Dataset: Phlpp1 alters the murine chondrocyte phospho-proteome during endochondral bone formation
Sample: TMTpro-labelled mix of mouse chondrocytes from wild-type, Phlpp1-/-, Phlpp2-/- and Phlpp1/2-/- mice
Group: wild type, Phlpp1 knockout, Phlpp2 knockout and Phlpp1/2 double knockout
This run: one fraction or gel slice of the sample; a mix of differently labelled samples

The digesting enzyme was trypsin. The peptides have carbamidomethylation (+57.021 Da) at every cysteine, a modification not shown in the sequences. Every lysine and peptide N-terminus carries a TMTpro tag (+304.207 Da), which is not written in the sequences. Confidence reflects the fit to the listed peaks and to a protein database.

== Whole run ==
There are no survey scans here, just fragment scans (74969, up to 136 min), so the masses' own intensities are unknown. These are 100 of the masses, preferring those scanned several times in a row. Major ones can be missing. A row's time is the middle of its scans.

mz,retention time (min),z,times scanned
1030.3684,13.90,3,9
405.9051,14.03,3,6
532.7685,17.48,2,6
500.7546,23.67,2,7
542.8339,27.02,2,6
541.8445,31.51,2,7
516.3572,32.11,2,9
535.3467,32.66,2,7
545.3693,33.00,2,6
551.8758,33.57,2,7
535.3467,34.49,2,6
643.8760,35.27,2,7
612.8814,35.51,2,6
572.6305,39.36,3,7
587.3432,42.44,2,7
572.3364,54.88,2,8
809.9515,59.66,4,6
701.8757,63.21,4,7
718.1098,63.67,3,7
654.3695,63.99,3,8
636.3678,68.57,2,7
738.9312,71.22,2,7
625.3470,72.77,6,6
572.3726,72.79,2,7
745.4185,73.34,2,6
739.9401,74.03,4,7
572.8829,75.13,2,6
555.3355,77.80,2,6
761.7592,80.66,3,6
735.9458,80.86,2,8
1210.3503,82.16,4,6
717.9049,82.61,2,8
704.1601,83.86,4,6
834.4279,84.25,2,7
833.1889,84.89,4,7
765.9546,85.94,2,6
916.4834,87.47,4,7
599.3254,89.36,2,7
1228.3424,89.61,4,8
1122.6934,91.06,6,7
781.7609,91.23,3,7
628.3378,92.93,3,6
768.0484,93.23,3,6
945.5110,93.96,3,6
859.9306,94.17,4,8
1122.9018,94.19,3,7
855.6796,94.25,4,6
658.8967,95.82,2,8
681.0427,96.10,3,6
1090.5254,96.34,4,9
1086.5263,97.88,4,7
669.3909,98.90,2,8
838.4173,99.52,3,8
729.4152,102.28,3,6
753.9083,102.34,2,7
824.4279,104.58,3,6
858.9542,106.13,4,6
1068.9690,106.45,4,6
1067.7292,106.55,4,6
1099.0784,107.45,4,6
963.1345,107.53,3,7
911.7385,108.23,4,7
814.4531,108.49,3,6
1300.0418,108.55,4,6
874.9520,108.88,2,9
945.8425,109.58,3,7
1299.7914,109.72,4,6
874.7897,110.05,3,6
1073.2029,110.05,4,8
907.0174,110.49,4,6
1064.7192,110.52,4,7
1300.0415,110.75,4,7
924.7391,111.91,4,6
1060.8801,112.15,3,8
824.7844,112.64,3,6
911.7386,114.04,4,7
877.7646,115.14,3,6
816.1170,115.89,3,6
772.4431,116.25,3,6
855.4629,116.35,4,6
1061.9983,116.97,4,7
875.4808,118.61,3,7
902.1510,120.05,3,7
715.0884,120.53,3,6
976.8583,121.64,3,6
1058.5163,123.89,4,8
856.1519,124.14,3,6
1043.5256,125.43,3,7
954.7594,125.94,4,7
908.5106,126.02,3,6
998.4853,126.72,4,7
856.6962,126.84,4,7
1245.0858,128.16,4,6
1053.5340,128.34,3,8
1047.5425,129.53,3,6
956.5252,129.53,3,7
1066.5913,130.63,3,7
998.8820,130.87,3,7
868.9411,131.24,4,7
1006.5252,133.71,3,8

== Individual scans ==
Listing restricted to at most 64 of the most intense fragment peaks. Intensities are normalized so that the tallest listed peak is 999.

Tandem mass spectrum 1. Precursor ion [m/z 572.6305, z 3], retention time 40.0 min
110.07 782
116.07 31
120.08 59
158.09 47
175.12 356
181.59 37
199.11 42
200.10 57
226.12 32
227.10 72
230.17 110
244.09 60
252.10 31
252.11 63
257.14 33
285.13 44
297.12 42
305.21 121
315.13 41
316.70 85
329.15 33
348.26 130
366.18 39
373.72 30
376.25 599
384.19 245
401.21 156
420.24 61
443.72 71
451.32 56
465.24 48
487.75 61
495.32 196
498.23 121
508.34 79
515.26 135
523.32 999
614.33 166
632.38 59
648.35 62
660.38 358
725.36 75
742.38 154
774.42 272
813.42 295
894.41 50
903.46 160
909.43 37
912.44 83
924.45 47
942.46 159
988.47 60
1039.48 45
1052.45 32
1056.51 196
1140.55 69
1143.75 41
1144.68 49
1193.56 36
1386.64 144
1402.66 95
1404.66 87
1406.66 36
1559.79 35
ID: AFHNEAQVNPER (confidence 99%)
Source protein: T-complex protein 1 subunit alpha (Tcp1, P11983)
Peak assignments:
110.07 782 H immonium
116.07 31 n/a
120.08 59 F immonium
158.09 47 y1-NH3
175.12 356 y1
181.59 37 n/a
199.11 42 PE-CO internal
200.10 57 AQ internal
226.12 32 n/a
227.10 72 PE internal
230.17 110 n/a
244.09 60 NE internal
252.10 31 n/a
252.11 63 HN internal
257.14 33 FH-CO internal
285.13 44 FH internal
297.12 42 NEA-H2O internal
305.21 121 whole tag
315.13 41 NEA internal
316.70 85 n/a
329.15 33 EAQ internal
348.26 130 a1
366.18 39 n/a
373.72 30 n/a
376.25 599 b1
384.19 245 y3-NH3
401.21 156 y3
420.24 61 n/a
443.72 71 b5-NH3++
451.32 56 n/a
465.24 48 n/a
487.75 61 b6++
495.32 196 a2
498.23 121 y4-NH3
508.34 79 n/a
515.26 135 y4
523.32 999 b2
614.33 166 y5
632.38 59 a3
648.35 62 n/a
660.38 358 b3
725.36 75 y6-NH3
742.38 154 y6
774.42 272 b4
813.42 295 y7
894.41 50 n/a
903.46 160 b5
909.43 37 n/a
912.44 83 n/a
924.45 47 y8-H2O
942.46 159 y8
988.47 60 n/a
1039.48 45 y9-NH3
1052.45 32 n/a
1056.51 196 y9
1140.55 69 n/a
1143.75 41 n/a
1144.68 49 n/a
1193.56 36 y10
1386.64 144 n/a
1402.66 95 n/a
1404.66 87 n/a
1406.66 36 n/a
1559.79 35 n/a

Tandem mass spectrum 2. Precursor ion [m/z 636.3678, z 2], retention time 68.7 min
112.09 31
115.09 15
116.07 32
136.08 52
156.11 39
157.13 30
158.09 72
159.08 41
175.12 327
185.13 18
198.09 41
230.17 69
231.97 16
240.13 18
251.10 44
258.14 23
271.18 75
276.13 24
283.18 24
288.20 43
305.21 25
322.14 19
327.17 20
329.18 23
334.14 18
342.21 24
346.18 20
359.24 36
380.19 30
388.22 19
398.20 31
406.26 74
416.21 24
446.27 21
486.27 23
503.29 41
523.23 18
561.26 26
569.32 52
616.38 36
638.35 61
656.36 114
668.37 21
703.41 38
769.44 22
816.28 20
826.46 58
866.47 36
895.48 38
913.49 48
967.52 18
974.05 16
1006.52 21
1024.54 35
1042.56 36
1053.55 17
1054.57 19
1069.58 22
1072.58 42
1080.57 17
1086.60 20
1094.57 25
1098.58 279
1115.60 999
ID: TYSLGSALR (confidence 99%)
Source protein: Vimentin (Vim, P20152)
Peak assignments:
112.09 31 R-NH3 immonium
115.09 15 n/a
116.07 32 n/a
136.08 52 Y immonium
156.11 39 n/a
157.13 30 n/a
158.09 72 y1-NH3
159.08 41 n/a
175.12 327 y1
185.13 18 n/a
198.09 41 n/a
230.17 69 n/a
231.97 16 n/a
240.13 18 SLG-H2O internal
251.10 44 n/a
258.14 23 SLG internal
271.18 75 y2-NH3
276.13 24 n/a
283.18 24 n/a
288.20 43 y2
305.21 25 whole tag
322.14 19 n/a
327.17 20 n/a
329.18 23 LGSA internal
334.14 18 n/a
342.21 24 y3-NH3
346.18 20 n/a
359.24 36 y3
380.19 30 n/a
388.22 19 n/a
398.20 31 n/a
406.26 74 b1
416.21 24 n/a
446.27 21 y4
486.27 23 y5-NH3
503.29 41 y5
523.23 18 n/a
561.26 26 n/a
569.32 52 b2
616.38 36 y6
638.35 61 b3-H2O
656.36 114 b3
668.37 21 n/a
703.41 38 y7
769.44 22 b4
816.28 20 n/a
826.46 58 b5
866.47 36 y8
895.48 38 b6-H2O
913.49 48 b6
967.52 18 n/a
974.05 16 n/a
1006.52 21 n/a
1024.54 35 n/a
1042.56 36 n/a
1053.55 17 n/a
1054.57 19 n/a
1069.58 22 n/a
1072.58 42 n/a
1080.57 17 n/a
1086.60 20 n/a
1094.57 25 n/a
1098.58 279 n/a
1115.60 999 n/a

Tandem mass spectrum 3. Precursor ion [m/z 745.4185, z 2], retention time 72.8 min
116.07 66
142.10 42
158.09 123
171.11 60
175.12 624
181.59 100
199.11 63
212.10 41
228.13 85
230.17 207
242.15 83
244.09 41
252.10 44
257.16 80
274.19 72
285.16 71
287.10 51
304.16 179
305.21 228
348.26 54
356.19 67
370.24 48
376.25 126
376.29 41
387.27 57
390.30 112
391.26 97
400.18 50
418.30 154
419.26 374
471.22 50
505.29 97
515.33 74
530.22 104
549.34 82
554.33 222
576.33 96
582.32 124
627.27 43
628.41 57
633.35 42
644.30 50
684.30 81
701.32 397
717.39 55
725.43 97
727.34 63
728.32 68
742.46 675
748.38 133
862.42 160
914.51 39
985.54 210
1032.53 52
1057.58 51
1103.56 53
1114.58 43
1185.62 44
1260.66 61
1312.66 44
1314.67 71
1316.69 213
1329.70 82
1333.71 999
ID: AEAGDNLGALVR (confidence 99%)
Source protein: Elongation factor Tu, mitochondrial (Tufm, Q8BFR5)
Peak assignments:
116.07 66 n/a
142.10 42 n/a
158.09 123 y1-NH3
171.11 60 n/a
175.12 624 y1
181.59 100 n/a
199.11 63 n/a
212.10 41 n/a
228.13 85 n/a
230.17 207 n/a
242.15 83 LGA internal
244.09 41 AGD internal
252.10 44 n/a
257.16 80 y2-NH3
274.19 72 y2
285.16 71 NLG internal
287.10 51 GDN internal
304.16 179 n/a
305.21 228 whole tag
348.26 54 a1
356.19 67 NLGA internal
370.24 48 y3-NH3
376.25 126 b1
376.29 41 n/a
387.27 57 y3
390.30 112 n/a
391.26 97 n/a
400.18 50 GDNL internal
418.30 154 n/a
419.26 374 n/a
471.22 50 n/a
505.29 97 b2
515.33 74 y5
530.22 104 n/a
549.34 82 n/a
554.33 222 n/a
576.33 96 b3
582.32 124 n/a
627.27 43 n/a
628.41 57 y6
633.35 42 b4
644.30 50 n/a
684.30 81 n/a
701.32 397 n/a
717.39 55 n/a
725.43 97 y7-NH3
727.34 63 n/a
728.32 68 n/a
742.46 675 y7
748.38 133 b5
862.42 160 b6
914.51 39 y9
985.54 210 y10
1032.53 52 b8
1057.58 51 n/a
1103.56 53 b9
1114.58 43 y11
1185.62 44 n/a
1260.66 61 n/a
1312.66 44 n/a
1314.67 71 n/a
1316.69 213 n/a
1329.70 82 n/a
1333.71 999 n/a

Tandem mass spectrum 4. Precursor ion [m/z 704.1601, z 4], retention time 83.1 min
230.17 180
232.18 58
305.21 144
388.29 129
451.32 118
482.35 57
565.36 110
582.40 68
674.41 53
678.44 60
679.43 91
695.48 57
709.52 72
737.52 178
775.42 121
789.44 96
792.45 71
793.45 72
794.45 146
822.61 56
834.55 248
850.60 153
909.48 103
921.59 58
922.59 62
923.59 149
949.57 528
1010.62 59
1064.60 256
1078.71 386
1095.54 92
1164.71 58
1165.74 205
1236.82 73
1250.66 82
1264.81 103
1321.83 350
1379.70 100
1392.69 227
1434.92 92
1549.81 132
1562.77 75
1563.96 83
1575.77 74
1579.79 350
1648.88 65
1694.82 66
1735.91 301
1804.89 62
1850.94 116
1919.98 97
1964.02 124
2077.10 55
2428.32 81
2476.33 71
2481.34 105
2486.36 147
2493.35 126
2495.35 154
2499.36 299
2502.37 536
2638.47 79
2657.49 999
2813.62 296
ID: KILDSVGIEADDDRLNK (confidence 99%)
Source protein: Large ribosomal subunit protein P2 (Rplp2, P99027)
Peak assignments:
230.17 180 n/a
232.18 58 n/a
305.21 144 whole tag
388.29 129 n/a
451.32 118 y1
482.35 57 b3++
565.36 110 y2
582.40 68 n/a
674.41 53 n/a
678.44 60 y3
679.43 91 n/a
695.48 57 n/a
709.52 72 a1
737.52 178 b1
775.42 121 y11++
789.44 96 n/a
792.45 71 n/a
793.45 72 n/a
794.45 146 n/a
822.61 56 a2
834.55 248 y4
850.60 153 b2
909.48 103 n/a
921.59 58 n/a
922.59 62 n/a
923.59 149 n/a
949.57 528 y5
1010.62 59 n/a
1064.60 256 y6
1078.71 386 b4
1095.54 92 n/a
1164.71 58 n/a
1165.74 205 b5
1236.82 73 a6
1250.66 82 y8
1264.81 103 b6
1321.83 350 b7
1379.70 100 y9
1392.69 227 n/a
1434.92 92 b8
1549.81 132 y11
1562.77 75 n/a
1563.96 83 b9
1575.77 74 n/a
1579.79 350 n/a
1648.88 65 y12
1694.82 66 n/a
1735.91 301 y13
1804.89 62 n/a
1850.94 116 y14
1919.98 97 n/a
1964.02 124 y15
2077.10 55 y16
2428.32 81 n/a
2476.33 71 n/a
2481.34 105 n/a
2486.36 147 n/a
2493.35 126 n/a
2495.35 154 n/a
2499.36 299 n/a
2502.37 536 n/a
2638.47 79 n/a
2657.49 999 n/a
2813.62 296 precursor

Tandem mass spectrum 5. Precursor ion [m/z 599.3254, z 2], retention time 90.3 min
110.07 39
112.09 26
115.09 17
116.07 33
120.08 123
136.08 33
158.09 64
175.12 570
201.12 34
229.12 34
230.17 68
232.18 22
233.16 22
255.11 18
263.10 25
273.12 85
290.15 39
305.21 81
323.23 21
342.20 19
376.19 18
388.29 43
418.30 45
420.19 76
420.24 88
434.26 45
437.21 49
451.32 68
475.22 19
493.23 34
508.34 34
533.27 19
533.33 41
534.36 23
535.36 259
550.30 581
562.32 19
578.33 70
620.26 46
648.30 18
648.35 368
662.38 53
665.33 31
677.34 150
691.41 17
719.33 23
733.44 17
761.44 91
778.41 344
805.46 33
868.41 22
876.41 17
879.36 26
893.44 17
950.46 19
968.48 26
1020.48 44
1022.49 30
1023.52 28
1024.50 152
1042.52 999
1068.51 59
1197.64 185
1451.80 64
ID: DLDIFDR (confidence 99%)
Source protein: Malectin (Mlec, Q6ZQI3)
Peak assignments:
110.07 39 n/a
112.09 26 R-NH3 immonium
115.09 17 n/a
116.07 33 n/a
120.08 123 F immonium
136.08 33 n/a
158.09 64 y1-NH3
175.12 570 y1
201.12 34 LD-CO internal
229.12 34 LD internal
230.17 68 n/a
232.18 22 n/a
233.16 22 n/a
255.11 18 n/a
263.10 25 FD internal
273.12 85 y2-NH3
290.15 39 y2
305.21 81 whole tag
323.23 21 n/a
342.20 19 LDI internal
376.19 18 DIF internal
388.29 43 n/a
418.30 45 n/a
420.19 76 y3-NH3
420.24 88 b1
434.26 45 n/a
437.21 49 y3
451.32 68 n/a
475.22 19 n/a
493.23 34 n/a
508.34 34 n/a
533.27 19 y4-NH3
533.33 41 b2
534.36 23 n/a
535.36 259 n/a
550.30 581 y4
562.32 19 n/a
578.33 70 n/a
620.26 46 n/a
648.30 18 y5-NH3
648.35 368 b3
662.38 53 n/a
665.33 31 y5
677.34 150 n/a
691.41 17 n/a
719.33 23 n/a
733.44 17 a4
761.44 91 b4
778.41 344 y6
805.46 33 n/a
868.41 22 n/a
876.41 17 n/a
879.36 26 n/a
893.44 17 n/a
950.46 19 n/a
968.48 26 n/a
1020.48 44 n/a
1022.49 30 n/a
1023.52 28 n/a
1024.50 152 n/a
1042.52 999 n/a
1068.51 59 n/a
1197.64 185 precursor
1451.80 64 n/a

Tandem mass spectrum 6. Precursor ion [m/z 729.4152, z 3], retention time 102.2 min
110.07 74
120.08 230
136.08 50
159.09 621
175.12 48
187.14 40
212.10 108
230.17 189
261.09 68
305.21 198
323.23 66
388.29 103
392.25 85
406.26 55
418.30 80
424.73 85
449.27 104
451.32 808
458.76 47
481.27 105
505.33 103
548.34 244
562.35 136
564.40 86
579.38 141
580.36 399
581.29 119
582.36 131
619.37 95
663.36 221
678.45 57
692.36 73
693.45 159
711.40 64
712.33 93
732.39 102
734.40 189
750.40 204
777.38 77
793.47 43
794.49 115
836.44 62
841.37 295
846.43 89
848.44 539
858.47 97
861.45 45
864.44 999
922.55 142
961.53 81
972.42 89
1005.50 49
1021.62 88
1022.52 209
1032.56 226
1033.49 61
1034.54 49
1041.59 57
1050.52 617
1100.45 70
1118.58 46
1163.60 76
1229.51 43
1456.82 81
ID: SINDNIAIFTDVQK (confidence 99%)
Source protein: Cytoskeleton-associated protein 4 (Ckap4, Q8BMK4)
Peak assignments:
110.07 74 n/a
120.08 230 F immonium
136.08 50 n/a
159.09 621 n/a
175.12 48 n/a
187.14 40 n/a
212.10 108 n/a
230.17 189 n/a
261.09 68 n/a
305.21 198 whole tag
323.23 66 n/a
388.29 103 n/a
392.25 85 b1
406.26 55 n/a
418.30 80 n/a
424.73 85 n/a
449.27 104 n/a
451.32 808 y1
458.76 47 n/a
481.27 105 n/a
505.33 103 b2
548.34 244 n/a
562.35 136 y2-NH3
564.40 86 n/a
579.38 141 y2
580.36 399 n/a
581.29 119 n/a
582.36 131 n/a
619.37 95 b3
663.36 221 n/a
678.45 57 y3
692.36 73 n/a
693.45 159 n/a
711.40 64 n/a
712.33 93 n/a
732.39 102 n/a
734.40 189 b4
750.40 204 n/a
777.38 77 n/a
793.47 43 y4
794.49 115 n/a
836.44 62 n/a
841.37 295 n/a
846.43 89 n/a
848.44 539 b5
858.47 97 n/a
861.45 45 n/a
864.44 999 n/a
922.55 142 n/a
961.53 81 b6
972.42 89 n/a
1005.50 49 n/a
1021.62 88 n/a
1022.52 209 n/a
1032.56 226 b7
1033.49 61 n/a
1034.54 49 n/a
1041.59 57 y6
1050.52 617 n/a
1100.45 70 n/a
1118.58 46 n/a
1163.60 76 n/a
1229.51 43 n/a
1456.82 81 n/a
Apparently also in the isolation window: M[+15.9949]EMEMEQVFEMK/3 at m/z 729.35, with 581.29 b2; 582.36 y2; 711.40 y3; 712.33 b3; 841.37 b4; 858.47 y4; 972.42 b5; 1229.51 b7

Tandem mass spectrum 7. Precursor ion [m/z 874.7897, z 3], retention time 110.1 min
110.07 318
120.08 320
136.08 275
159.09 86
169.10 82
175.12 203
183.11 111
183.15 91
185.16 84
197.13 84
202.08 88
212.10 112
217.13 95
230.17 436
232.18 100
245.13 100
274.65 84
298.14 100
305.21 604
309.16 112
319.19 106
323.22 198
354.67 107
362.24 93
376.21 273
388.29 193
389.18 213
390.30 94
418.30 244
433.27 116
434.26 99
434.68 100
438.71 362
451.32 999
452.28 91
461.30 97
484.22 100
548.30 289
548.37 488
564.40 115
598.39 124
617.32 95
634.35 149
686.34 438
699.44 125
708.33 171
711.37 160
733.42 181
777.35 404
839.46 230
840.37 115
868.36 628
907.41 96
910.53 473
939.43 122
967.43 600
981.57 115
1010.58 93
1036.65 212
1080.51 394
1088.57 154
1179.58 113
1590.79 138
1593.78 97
ID: GADCCVLVFDVTAPNTFK (confidence 99%)
Source protein: Ras-related protein Rab-7a (Rab7a, P51150)
Peak assignments:
110.07 318 n/a
120.08 320 F immonium
136.08 275 n/a
159.09 86 n/a
169.10 82 n/a
175.12 203 n/a
183.11 111 n/a
183.15 91 n/a
185.16 84 n/a
197.13 84 n/a
202.08 88 n/a
212.10 112 n/a
217.13 95 n/a
230.17 436 n/a
232.18 100 n/a
245.13 100 n/a
274.65 84 n/a
298.14 100 n/a
305.21 604 whole tag
309.16 112 n/a
319.19 106 n/a
323.22 198 n/a
354.67 107 n/a
362.24 93 b1
376.21 273 n/a
388.29 193 n/a
389.18 213 n/a
390.30 94 n/a
418.30 244 n/a
433.27 116 b2
434.26 99 n/a
434.68 100 n/a
438.71 362 n/a
451.32 999 y1
452.28 91 n/a
461.30 97 n/a
484.22 100 n/a
548.30 289 b3
548.37 488 n/a
564.40 115 n/a
598.39 124 y2
617.32 95 n/a
634.35 149 n/a
686.34 438 n/a
699.44 125 y3
708.33 171 b4
711.37 160 n/a
733.42 181 n/a
777.35 404 n/a
839.46 230 n/a
840.37 115 a5
868.36 628 b5
907.41 96 n/a
910.53 473 y5
939.43 122 a6
967.43 600 b6
981.57 115 y6
1010.58 93 n/a
1036.65 212 n/a
1080.51 394 b7
1088.57 154 n/a
1179.58 113 b8
1590.79 138 n/a
1593.78 97 n/a

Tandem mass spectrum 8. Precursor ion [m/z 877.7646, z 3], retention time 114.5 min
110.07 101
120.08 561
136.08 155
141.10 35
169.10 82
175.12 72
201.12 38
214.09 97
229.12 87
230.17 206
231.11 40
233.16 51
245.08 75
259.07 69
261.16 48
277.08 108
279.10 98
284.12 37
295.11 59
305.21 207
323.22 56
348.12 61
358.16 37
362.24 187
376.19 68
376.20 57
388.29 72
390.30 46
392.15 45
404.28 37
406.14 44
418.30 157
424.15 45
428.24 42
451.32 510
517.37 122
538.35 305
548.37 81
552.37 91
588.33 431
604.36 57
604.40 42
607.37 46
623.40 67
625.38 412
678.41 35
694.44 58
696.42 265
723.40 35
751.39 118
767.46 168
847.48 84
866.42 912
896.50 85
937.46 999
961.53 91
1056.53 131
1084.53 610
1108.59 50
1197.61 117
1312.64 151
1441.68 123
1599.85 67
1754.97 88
ID: GPEYDAFLDEFM[+15.9949]EAASSK (confidence 99%)
Source protein: NADP-dependent malic enzyme (Me1, P06801)
Peak assignments:
110.07 101 n/a
120.08 561 F immonium
136.08 155 Y immonium
141.10 35 n/a
169.10 82 n/a
175.12 72 n/a
201.12 38 LD-CO internal
214.09 97 n/a
229.12 87 LD internal
230.17 206 n/a
231.11 40 n/a
233.16 51 n/a
245.08 75 DE internal
259.07 69 M[+15.9949]E-H2O internal
261.16 48 n/a
277.08 108 M[+15.9949]E internal
279.10 98 YD internal
284.12 37 n/a
295.11 59 FM[+15.9949] internal
305.21 207 whole tag
323.22 56 n/a
348.12 61 M[+15.9949]EA internal
358.16 37 LDE internal
362.24 187 b1
376.19 68 FLD internal
376.20 57 n/a
388.29 72 n/a
390.30 46 n/a
392.15 45 DEF internal
404.28 37 n/a
406.14 44 EFM[+15.9949]-H2O internal
418.30 157 n/a
424.15 45 EFM[+15.9949] internal
428.24 42 n/a
451.32 510 y1
517.37 122 n/a
538.35 305 y2
548.37 81 n/a
552.37 91 n/a
588.33 431 b3
604.36 57 n/a
604.40 42 n/a
607.37 46 y3-H2O
623.40 67 n/a
625.38 412 y3
678.41 35 y4-H2O
694.44 58 n/a
696.42 265 y4
723.40 35 a4
751.39 118 b4
767.46 168 y5
847.48 84 n/a
866.42 912 b5
896.50 85 y6
937.46 999 b6
961.53 91 n/a
1056.53 131 a7
1084.53 610 b7
1108.59 50 n/a
1197.61 117 b8
1312.64 151 b9
1441.68 123 b10
1599.85 67 n/a
1754.97 88 n/a

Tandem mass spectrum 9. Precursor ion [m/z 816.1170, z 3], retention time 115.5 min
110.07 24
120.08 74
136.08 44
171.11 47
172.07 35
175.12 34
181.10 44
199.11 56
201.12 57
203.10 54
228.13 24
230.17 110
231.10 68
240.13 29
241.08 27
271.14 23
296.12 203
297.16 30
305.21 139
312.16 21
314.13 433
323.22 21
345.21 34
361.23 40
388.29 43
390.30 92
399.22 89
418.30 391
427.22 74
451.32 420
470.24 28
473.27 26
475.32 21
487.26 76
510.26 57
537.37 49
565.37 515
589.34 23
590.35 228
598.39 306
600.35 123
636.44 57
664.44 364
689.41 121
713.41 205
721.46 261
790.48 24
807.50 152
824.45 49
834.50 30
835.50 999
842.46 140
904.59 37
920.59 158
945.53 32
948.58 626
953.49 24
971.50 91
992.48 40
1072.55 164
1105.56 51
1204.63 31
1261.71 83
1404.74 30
ID: LFVGNLPTDITEEDFK (confidence 99%)
Source protein: Paraspeckle component 1 (Pspc1, Q8R326)
Peak assignments:
110.07 24 n/a
120.08 74 F immonium
136.08 44 n/a
171.11 47 PT-CO internal
172.07 35 GN internal
175.12 34 n/a
181.10 44 PT-H2O internal
199.11 56 PT internal
201.12 57 n/a
203.10 54 TE-CO internal
228.13 24 NL internal
230.17 110 n/a
231.10 68 TE internal
240.13 29 n/a
241.08 27 n/a
271.14 23 VGN internal
296.12 203 PTD-H2O internal
297.16 30 n/a
305.21 139 whole tag
312.16 21 n/a
314.13 433 PTD internal
323.22 21 n/a
345.21 34 n/a
361.23 40 n/a
388.29 43 n/a
390.30 92 a1
399.22 89 n/a
418.30 391 b1
427.22 74 LPTD internal
451.32 420 y1
470.24 28 n/a
473.27 26 n/a
475.32 21 n/a
487.26 76 n/a
510.26 57 n/a
537.37 49 a2
565.37 515 b2
589.34 23 n/a
590.35 228 n/a
598.39 306 y2
600.35 123 n/a
636.44 57 a3
664.44 364 b3
689.41 121 n/a
713.41 205 y3
721.46 261 b4
790.48 24 n/a
807.50 152 a5
824.45 49 y4-H2O
834.50 30 n/a
835.50 999 b5
842.46 140 y4
904.59 37 n/a
920.59 158 a6
945.53 32 n/a
948.58 626 b6
953.49 24 y5-H2O
971.50 91 y5
992.48 40 n/a
1072.55 164 y6
1105.56 51 n/a
1204.63 31 n/a
1261.71 83 b9
1404.74 30 n/a

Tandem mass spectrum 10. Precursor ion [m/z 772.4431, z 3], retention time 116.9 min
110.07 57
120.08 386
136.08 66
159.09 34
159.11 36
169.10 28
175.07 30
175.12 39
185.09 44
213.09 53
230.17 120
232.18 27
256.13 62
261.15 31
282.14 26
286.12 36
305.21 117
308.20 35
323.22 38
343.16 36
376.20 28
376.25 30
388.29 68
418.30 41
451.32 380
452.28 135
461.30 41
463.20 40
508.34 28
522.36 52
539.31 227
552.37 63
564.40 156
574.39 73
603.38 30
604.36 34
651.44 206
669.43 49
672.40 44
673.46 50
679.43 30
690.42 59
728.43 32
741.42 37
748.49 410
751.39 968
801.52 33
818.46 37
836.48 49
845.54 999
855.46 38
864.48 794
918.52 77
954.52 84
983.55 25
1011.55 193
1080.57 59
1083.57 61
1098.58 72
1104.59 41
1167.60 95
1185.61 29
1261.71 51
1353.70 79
ID: FSPDIFSSVSVPPSLK (confidence 99%)
Source protein: Enhancer of mRNA-decapping protein 4 (Edc4, Q3UJB9)
Peak assignments:
110.07 57 n/a
120.08 386 F immonium
136.08 66 n/a
159.09 34 n/a
159.11 36 n/a
169.10 28 n/a
175.07 30 SS internal
175.12 39 n/a
185.09 44 SP internal
213.09 53 PD internal
230.17 120 n/a
232.18 27 n/a
256.13 62 n/a
261.15 31 n/a
282.14 26 PPS internal
286.12 36 n/a
305.21 117 whole tag
308.20 35 n/a
323.22 38 n/a
343.16 36 n/a
376.20 28 n/a
376.25 30 n/a
388.29 68 n/a
418.30 41 n/a
451.32 380 y1
452.28 135 b1
461.30 41 n/a
463.20 40 n/a
508.34 28 n/a
522.36 52 n/a
539.31 227 b2
552.37 63 n/a
564.40 156 y2
574.39 73 n/a
603.38 30 n/a
604.36 34 n/a
651.44 206 y3
669.43 49 n/a
672.40 44 n/a
673.46 50 n/a
679.43 30 n/a
690.42 59 n/a
728.43 32 n/a
741.42 37 n/a
748.49 410 y4
751.39 968 b4
801.52 33 n/a
818.46 37 n/a
836.48 49 a5
845.54 999 y5
855.46 38 n/a
864.48 794 b5
918.52 77 n/a
954.52 84 n/a
983.55 25 a6
1011.55 193 b6
1080.57 59 b7-H2O
1083.57 61 n/a
1098.58 72 b7
1104.59 41 n/a
1167.60 95 b8-H2O
1185.61 29 b8
1261.71 51 n/a
1353.70 79 b10-H2O

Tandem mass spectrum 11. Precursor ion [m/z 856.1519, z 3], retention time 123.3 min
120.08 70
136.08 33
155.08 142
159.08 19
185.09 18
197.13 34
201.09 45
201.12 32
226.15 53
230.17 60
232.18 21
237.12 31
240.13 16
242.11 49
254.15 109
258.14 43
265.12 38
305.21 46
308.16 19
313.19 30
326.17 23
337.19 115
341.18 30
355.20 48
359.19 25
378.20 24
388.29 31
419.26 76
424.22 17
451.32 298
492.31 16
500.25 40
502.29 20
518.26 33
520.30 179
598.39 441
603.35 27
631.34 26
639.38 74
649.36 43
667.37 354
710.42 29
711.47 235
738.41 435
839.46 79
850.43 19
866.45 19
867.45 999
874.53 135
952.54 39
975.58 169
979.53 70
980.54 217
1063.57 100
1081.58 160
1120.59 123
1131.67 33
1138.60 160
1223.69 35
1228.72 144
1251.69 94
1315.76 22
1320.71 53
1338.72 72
ID: NTFAEITGLSPGVTYLFK (confidence 99%)
Source protein: Fibronectin (Fn1, P11276)
Peak assignments:
120.08 70 F immonium
136.08 33 Y immonium
155.08 142 PG internal
159.08 19 TG internal
185.09 18 SP internal
197.13 34 n/a
201.09 45 AE internal
201.12 32 LS internal
226.15 53 n/a
230.17 60 n/a
232.18 21 n/a
237.12 31 TY-CO internal
240.13 16 GLS-H2O internal
242.11 49 SPG internal
254.15 109 PGV internal
258.14 43 GLS internal
265.12 38 TY internal
305.21 46 whole tag
308.16 19 n/a
313.19 30 n/a
326.17 23 n/a
337.19 115 n/a
341.18 30 SPGV internal
355.20 48 GLSP internal
359.19 25 TGLS internal
378.20 24 TYL internal
388.29 31 n/a
419.26 76 b1
424.22 17 YLF internal
451.32 298 y1
492.31 16 a2
500.25 40 n/a
502.29 20 b2-H2O
518.26 33 PGVTY internal
520.30 179 b2
598.39 441 y2
603.35 27 n/a
631.34 26 PGVTYL internal
639.38 74 a3
649.36 43 b3-H2O
667.37 354 b3
710.42 29 a4
711.47 235 y3
738.41 435 b4
839.46 79 a5
850.43 19 b5-NH3
866.45 19 n/a
867.45 999 b5
874.53 135 y4
952.54 39 a6
975.58 169 y5
979.53 70 n/a
980.54 217 b6
1063.57 100 b7-H2O
1081.58 160 b7
1120.59 123 b8-H2O
1131.67 33 y7
1138.60 160 b8
1223.69 35 a9
1228.72 144 y8
1251.69 94 b9
1315.76 22 y9
1320.71 53 b10-H2O
1338.72 72 b10

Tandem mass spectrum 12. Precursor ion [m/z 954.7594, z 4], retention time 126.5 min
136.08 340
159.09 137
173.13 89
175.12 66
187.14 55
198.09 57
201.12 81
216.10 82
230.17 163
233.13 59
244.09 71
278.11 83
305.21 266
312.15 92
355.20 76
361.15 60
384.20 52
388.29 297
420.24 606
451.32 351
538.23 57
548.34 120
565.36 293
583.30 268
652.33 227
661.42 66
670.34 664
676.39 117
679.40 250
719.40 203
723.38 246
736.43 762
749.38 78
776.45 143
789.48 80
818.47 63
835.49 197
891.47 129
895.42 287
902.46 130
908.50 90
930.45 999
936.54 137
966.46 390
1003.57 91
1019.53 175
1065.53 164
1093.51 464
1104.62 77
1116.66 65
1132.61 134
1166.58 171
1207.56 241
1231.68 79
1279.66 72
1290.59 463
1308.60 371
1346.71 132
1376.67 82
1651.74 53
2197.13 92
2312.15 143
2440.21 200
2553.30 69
ID: N[+0.9840]YSPYYNTIDDLKDQIVDLTVGNNK (confidence 99%)
Source protein: Keratin, type I cytoskeletal 9 (KRT9, P35527, Homo sapiens) (or a close relative), a common contaminant
Peak assignments:
136.08 340 Y immonium
159.09 137 n/a
173.13 89 TV-CO internal
175.12 66 n/a
187.14 55 n/a
198.09 57 NT-H2O internal
201.12 81 TV internal
216.10 82 NT internal
230.17 163 n/a
233.13 59 n/a
244.09 71 DQ internal
278.11 83 YN internal
305.21 266 whole tag
312.15 92 n/a
355.20 76 n/a
361.15 60 n/a
384.20 52 n/a
388.29 297 n/a
420.24 606 b1
451.32 351 y1
538.23 57 PYYN internal
548.34 120 y2-NH3
565.36 293 y2
583.30 268 b2
652.33 227 b3-H2O
661.42 66 DLK internal
670.34 664 b3
676.39 117 KDQ internal
679.40 250 y3
719.40 203 y4-NH3
723.38 246 n/a
736.43 762 y4
749.38 78 b4-H2O
776.45 143 DDLK internal
789.48 80 LKDQ internal
818.47 63 y5-NH3
835.49 197 y5
891.47 129 n/a
895.42 287 n/a
902.46 130 a5
908.50 90 y19+++
930.45 999 b5
936.54 137 y6
966.46 390 n/a
1003.57 91 n/a
1019.53 175 n/a
1065.53 164 a6
1093.51 464 b6
1104.62 77 n/a
1116.66 65 n/a
1132.61 134 n/a
1166.58 171 n/a
1207.56 241 b7
1231.68 79 n/a
1279.66 72 n/a
1290.59 463 b8-H2O
1308.60 371 b8
1346.71 132 n/a
1376.67 82 n/a
1651.74 53 b11
2197.13 92 b13
2312.15 143 b14
2440.21 200 b15
2553.30 69 b16

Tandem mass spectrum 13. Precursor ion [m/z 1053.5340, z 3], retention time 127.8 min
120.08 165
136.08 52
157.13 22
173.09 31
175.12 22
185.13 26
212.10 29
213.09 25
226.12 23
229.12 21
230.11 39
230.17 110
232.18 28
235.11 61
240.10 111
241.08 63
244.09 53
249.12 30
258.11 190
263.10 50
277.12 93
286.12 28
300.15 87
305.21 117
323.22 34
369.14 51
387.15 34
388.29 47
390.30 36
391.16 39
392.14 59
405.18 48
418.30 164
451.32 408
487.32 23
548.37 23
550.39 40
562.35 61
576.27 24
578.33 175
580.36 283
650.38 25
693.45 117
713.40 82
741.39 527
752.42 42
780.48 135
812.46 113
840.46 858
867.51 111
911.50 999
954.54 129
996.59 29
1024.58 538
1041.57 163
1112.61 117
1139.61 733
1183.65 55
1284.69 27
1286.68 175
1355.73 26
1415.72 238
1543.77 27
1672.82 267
ID: LCYVALDFEQEMATAASSSSLEK (confidence 99%)
Source protein: Actin, cytoplasmic 1 (Actb, P60710) (or a close relative)
Peak assignments:
120.08 165 F immonium
136.08 52 Y immonium
157.13 22 AL-CO internal
173.09 31 AT internal
175.12 22 n/a
185.13 26 AL internal
212.10 29 AAS-H2O internal
213.09 25 n/a
226.12 23 n/a
229.12 21 LD internal
230.11 39 AAS internal
230.17 110 n/a
232.18 28 n/a
235.11 61 DF-CO internal
240.10 111 EQ-H2O internal
241.08 63 n/a
244.09 53 n/a
249.12 30 FE-CO internal
258.11 190 EQ internal
263.10 50 DF internal
277.12 93 FE internal
286.12 28 n/a
300.15 87 ALD internal
305.21 117 whole tag
323.22 34 n/a
369.14 51 EQE-H2O internal
387.15 34 EQE internal
388.29 47 n/a
390.30 36 a1
391.16 39 n/a
392.14 59 DFE internal
405.18 48 FEQ internal
418.30 164 b1
451.32 408 y1
487.32 23 n/a
548.37 23 n/a
550.39 40 n/a
562.35 61 y2-H2O
576.27 24 n/a
578.33 175 b2
580.36 283 y2
650.38 25 n/a
693.45 117 y3
713.40 82 a3
741.39 527 b3
752.42 42 n/a
780.48 135 y4
812.46 113 a4
840.46 858 b4
867.51 111 y5
911.50 999 b5
954.54 129 y6
996.59 29 a6
1024.58 538 b6
1041.57 163 y7
1112.61 117 y8
1139.61 733 b7
1183.65 55 y9
1284.69 27 y10
1286.68 175 b8
1355.73 26 y11
1415.72 238 b9
1543.77 27 b10
1672.82 267 b11

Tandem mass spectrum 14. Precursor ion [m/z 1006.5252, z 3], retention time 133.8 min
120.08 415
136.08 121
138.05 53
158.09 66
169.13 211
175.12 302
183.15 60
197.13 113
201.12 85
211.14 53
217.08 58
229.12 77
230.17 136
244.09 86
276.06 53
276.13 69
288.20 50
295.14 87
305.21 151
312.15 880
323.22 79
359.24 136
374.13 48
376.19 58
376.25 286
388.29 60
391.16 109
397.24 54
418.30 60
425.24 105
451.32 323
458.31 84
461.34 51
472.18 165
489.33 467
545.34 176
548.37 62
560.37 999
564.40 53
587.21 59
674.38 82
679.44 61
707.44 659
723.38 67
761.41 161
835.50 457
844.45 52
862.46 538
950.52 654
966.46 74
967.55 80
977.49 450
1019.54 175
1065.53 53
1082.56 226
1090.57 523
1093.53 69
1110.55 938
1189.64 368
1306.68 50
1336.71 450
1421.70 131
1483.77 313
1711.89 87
ID: AIAFQDCPVDLFFVLDTSESVALR (confidence 99%)
Source protein: Collagen alpha-1(VI) chain (Col6a1, Q04857)
Peak assignments:
120.08 415 F immonium
136.08 121 n/a
138.05 53 n/a
158.09 66 y1-NH3
169.13 211 PV-CO internal
175.12 302 y1
183.15 60 n/a
197.13 113 PV internal
201.12 85 DL-CO internal
211.14 53 n/a
217.08 58 DT internal
229.12 77 DL internal
230.17 136 n/a
244.09 86 QD internal
276.06 53 DC internal
276.13 69 FQ internal
288.20 50 y2
295.14 87 FF internal
305.21 151 whole tag
312.15 880 PVD internal
323.22 79 n/a
359.24 136 y3
374.13 48 n/a
376.19 58 DLF internal
376.25 286 b1
388.29 60 n/a
391.16 109 FQD internal
397.24 54 n/a
418.30 60 n/a
425.24 105 PVDL internal
451.32 323 n/a
458.31 84 y4
461.34 51 a2
472.18 165 DCPV internal
489.33 467 b2
545.34 176 y5
548.37 62 n/a
560.37 999 b3
564.40 53 n/a
587.21 59 n/a
674.38 82 y6
679.44 61 a4
707.44 659 b4
723.38 67 n/a
761.41 161 y7
835.50 457 b5
844.45 52 y8-H2O
862.46 538 y8
950.52 654 b6
966.46 74 n/a
967.55 80 n/a
977.49 450 y9
1019.54 175 n/a
1065.53 53 n/a
1082.56 226 a7
1090.57 523 y10
1093.53 69 b7-NH3
1110.55 938 b7
1189.64 368 y11
1306.68 50 b9
1336.71 450 y12
1421.70 131 b10
1483.77 313 y13
1711.89 87 y15

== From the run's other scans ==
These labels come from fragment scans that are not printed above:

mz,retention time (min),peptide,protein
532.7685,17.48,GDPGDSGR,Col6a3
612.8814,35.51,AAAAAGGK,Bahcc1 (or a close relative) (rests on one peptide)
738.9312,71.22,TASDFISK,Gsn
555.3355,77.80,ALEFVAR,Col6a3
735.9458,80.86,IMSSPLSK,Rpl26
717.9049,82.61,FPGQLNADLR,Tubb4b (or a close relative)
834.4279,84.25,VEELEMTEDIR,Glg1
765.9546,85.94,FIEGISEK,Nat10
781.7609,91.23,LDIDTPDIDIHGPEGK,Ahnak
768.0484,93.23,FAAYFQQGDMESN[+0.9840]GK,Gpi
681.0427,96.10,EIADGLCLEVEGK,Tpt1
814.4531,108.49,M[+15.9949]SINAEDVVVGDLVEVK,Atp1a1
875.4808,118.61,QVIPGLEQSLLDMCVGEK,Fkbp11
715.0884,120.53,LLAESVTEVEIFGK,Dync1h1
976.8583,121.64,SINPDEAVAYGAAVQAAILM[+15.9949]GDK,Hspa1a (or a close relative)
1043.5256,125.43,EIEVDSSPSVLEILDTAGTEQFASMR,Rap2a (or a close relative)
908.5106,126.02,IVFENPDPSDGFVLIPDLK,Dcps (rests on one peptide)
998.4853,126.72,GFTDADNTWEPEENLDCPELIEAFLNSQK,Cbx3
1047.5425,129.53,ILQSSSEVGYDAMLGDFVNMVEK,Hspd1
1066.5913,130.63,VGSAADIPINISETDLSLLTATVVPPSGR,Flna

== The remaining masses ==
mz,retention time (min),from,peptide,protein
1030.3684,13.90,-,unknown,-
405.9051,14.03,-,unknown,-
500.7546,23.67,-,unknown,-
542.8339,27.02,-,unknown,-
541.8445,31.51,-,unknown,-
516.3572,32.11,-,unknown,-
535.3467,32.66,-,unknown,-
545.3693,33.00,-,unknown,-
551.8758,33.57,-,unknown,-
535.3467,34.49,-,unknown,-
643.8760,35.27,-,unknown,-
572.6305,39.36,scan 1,AFHNEAQVNPER,Tcp1
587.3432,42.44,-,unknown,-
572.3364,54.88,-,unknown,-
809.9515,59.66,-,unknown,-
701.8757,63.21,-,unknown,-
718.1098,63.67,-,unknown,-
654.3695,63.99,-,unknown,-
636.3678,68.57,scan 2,TYSLGSALR,Vim
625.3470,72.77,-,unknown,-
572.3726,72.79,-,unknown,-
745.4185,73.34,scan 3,AEAGDNLGALVR,Tufm
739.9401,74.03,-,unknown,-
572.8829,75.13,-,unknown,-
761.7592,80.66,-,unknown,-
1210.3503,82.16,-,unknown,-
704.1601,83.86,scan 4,KILDSVGIEADDDRLNK,Rplp2
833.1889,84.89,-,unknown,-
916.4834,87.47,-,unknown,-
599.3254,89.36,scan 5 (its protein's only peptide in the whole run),DLDIFDR,Mlec (rests on one peptide)
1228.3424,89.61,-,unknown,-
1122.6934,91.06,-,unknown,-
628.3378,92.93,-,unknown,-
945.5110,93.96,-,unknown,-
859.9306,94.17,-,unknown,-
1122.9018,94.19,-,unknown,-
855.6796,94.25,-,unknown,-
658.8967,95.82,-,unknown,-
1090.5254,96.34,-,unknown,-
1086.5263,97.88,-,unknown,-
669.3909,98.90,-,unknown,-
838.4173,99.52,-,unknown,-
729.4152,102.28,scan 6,SINDNIAIFTDVQK,Ckap4
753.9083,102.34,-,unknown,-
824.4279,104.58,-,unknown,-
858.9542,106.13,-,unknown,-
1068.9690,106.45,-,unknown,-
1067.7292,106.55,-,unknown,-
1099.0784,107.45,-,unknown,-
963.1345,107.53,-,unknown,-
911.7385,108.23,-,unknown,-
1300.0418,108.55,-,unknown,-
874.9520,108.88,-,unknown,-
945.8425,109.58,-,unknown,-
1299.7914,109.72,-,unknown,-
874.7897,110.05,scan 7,GADCCVLVFDVTAPNTFK,Rab7a
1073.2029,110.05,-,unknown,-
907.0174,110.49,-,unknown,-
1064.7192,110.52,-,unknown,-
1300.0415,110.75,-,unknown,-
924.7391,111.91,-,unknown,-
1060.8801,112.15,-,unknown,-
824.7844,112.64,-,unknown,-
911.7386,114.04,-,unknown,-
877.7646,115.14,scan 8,GPEYDAFLDEFM[+15.9949]EAASSK,Me1
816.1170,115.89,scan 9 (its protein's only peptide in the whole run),LFVGNLPTDITEEDFK,Pspc1 (rests on one peptide)
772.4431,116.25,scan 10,FSPDIFSSVSVPPSLK,Edc4
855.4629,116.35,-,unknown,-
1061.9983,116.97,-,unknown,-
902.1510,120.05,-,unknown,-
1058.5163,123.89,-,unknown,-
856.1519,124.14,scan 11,NTFAEITGLSPGVTYLFK,Fn1
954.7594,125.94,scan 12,N[+0.9840]YSPYYNTIDDLKDQIVDLTVGNNK,"KRT9 of Homo sapiens (or a close relative), a contaminant"
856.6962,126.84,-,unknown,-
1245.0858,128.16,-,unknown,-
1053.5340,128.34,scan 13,LCYVALDFEQEMATAASSSSLEK,Actb (or a close relative)
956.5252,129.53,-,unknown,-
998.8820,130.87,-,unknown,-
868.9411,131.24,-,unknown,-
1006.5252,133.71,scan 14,AIAFQDCPVDLFFVLDTSESVALR,Col6a1

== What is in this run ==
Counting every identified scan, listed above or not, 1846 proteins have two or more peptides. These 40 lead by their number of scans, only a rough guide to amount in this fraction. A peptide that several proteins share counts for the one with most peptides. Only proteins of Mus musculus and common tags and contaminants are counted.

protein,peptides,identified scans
"Actin, cytoplasmic 1 (Actb, P60710)",22,126
"AHNAK nucleoprotein (Ahnak, E9Q616)",44,114
"Plectin (Plec, Q9QXS1)",51,109
"Collagen alpha-3(VI) chain (Col6a3, E9PWQ3)",43,108
"Glyceraldehyde-3-phosphate dehydrogenase (Gapdh, P16858)",15,101
"Collagen alpha-1(II) chain (Col2a1, P28481)",34,90
"Alpha-enolase (Eno1, P17182)",19,90
"Trypsin (P00761, Sus scrofa), a common contaminant",12,87
"Elongation factor 2 (Eef2, P58252)",25,85
"Myosin-9 (Myh9, Q8VDD5)",39,82
"Endoplasmic reticulum chaperone BiP (Hspa5, P20029)",18,72
"Pyruvate kinase PKM (Pkm, P52480)",21,70
"Protein disulfide-isomerase (P4hb, P09103)",23,65
"Triosephosphate isomerase (Tpi1, P17751)",12,65
"Tubulin beta-4B chain (Tubb4b, P68372) (or a close relative)",14,64
"Heat shock cognate 71 kDa protein (Hspa8, P63017)",14,62
"Keratin, type I cytoskeletal 10 (KRT10, P13645, Homo sapiens), a common contaminant",10,61
"Nucleolin (Ncl, P09405)",13,59
"Collagen alpha-1(XI) chain (Col11a1, Q61245)",23,58
"Cytoskeleton-associated protein 4 (Ckap4, Q8BMK4)",16,57
"Fibronectin (Fn1, P11276)",23,56
"Endoplasmin (Hsp90b1, P08113)",20,56
"Histone H2B type 1-C/E/G (H2bc4, Q6ZWY9) (or a close relative)",7,55
"Talin-1 (Tln1, P26039)",25,54
"Serpin H1 (Serpinh1, P19324)",14,53
"Cytoplasmic dynein 1 heavy chain 1 (Dync1h1, Q9JHU4)",29,52
"Albumin (ALB, P02769, Bos taurus), a common contaminant",18,51
"Annexin A2 (Anxa2, P07356)",11,51
"Filamin-A (Flna, Q8BTM8)",23,50
"Vimentin (Vim, P20152)",18,49
"Clathrin heavy chain 1 (Cltc, Q68FD5)",19,47
"Fructose-bisphosphate aldolase A (Aldoa, P05064)",14,46
"Heterogeneous nuclear ribonucleoprotein M (Hnrnpm, Q9D0E1)",12,46
"Eukaryotic initiation factor 4A-I (Eif4a1, P60843)",10,44
"Fatty acid synthase (Fasn, P19096)",23,43
"Annexin A6 (Anxa6, P14824)",18,42
"Elongation factor 1-alpha 1 (Eef1a1, P10126)",15,42
"Calreticulin (Calr, P14211)",12,41
"Heterogeneous nuclear ribonucleoprotein U (Hnrnpu, Q8VEK3)",8,41
"Transitional endoplasmic reticulum ATPase (Vcp, Q01853)",17,40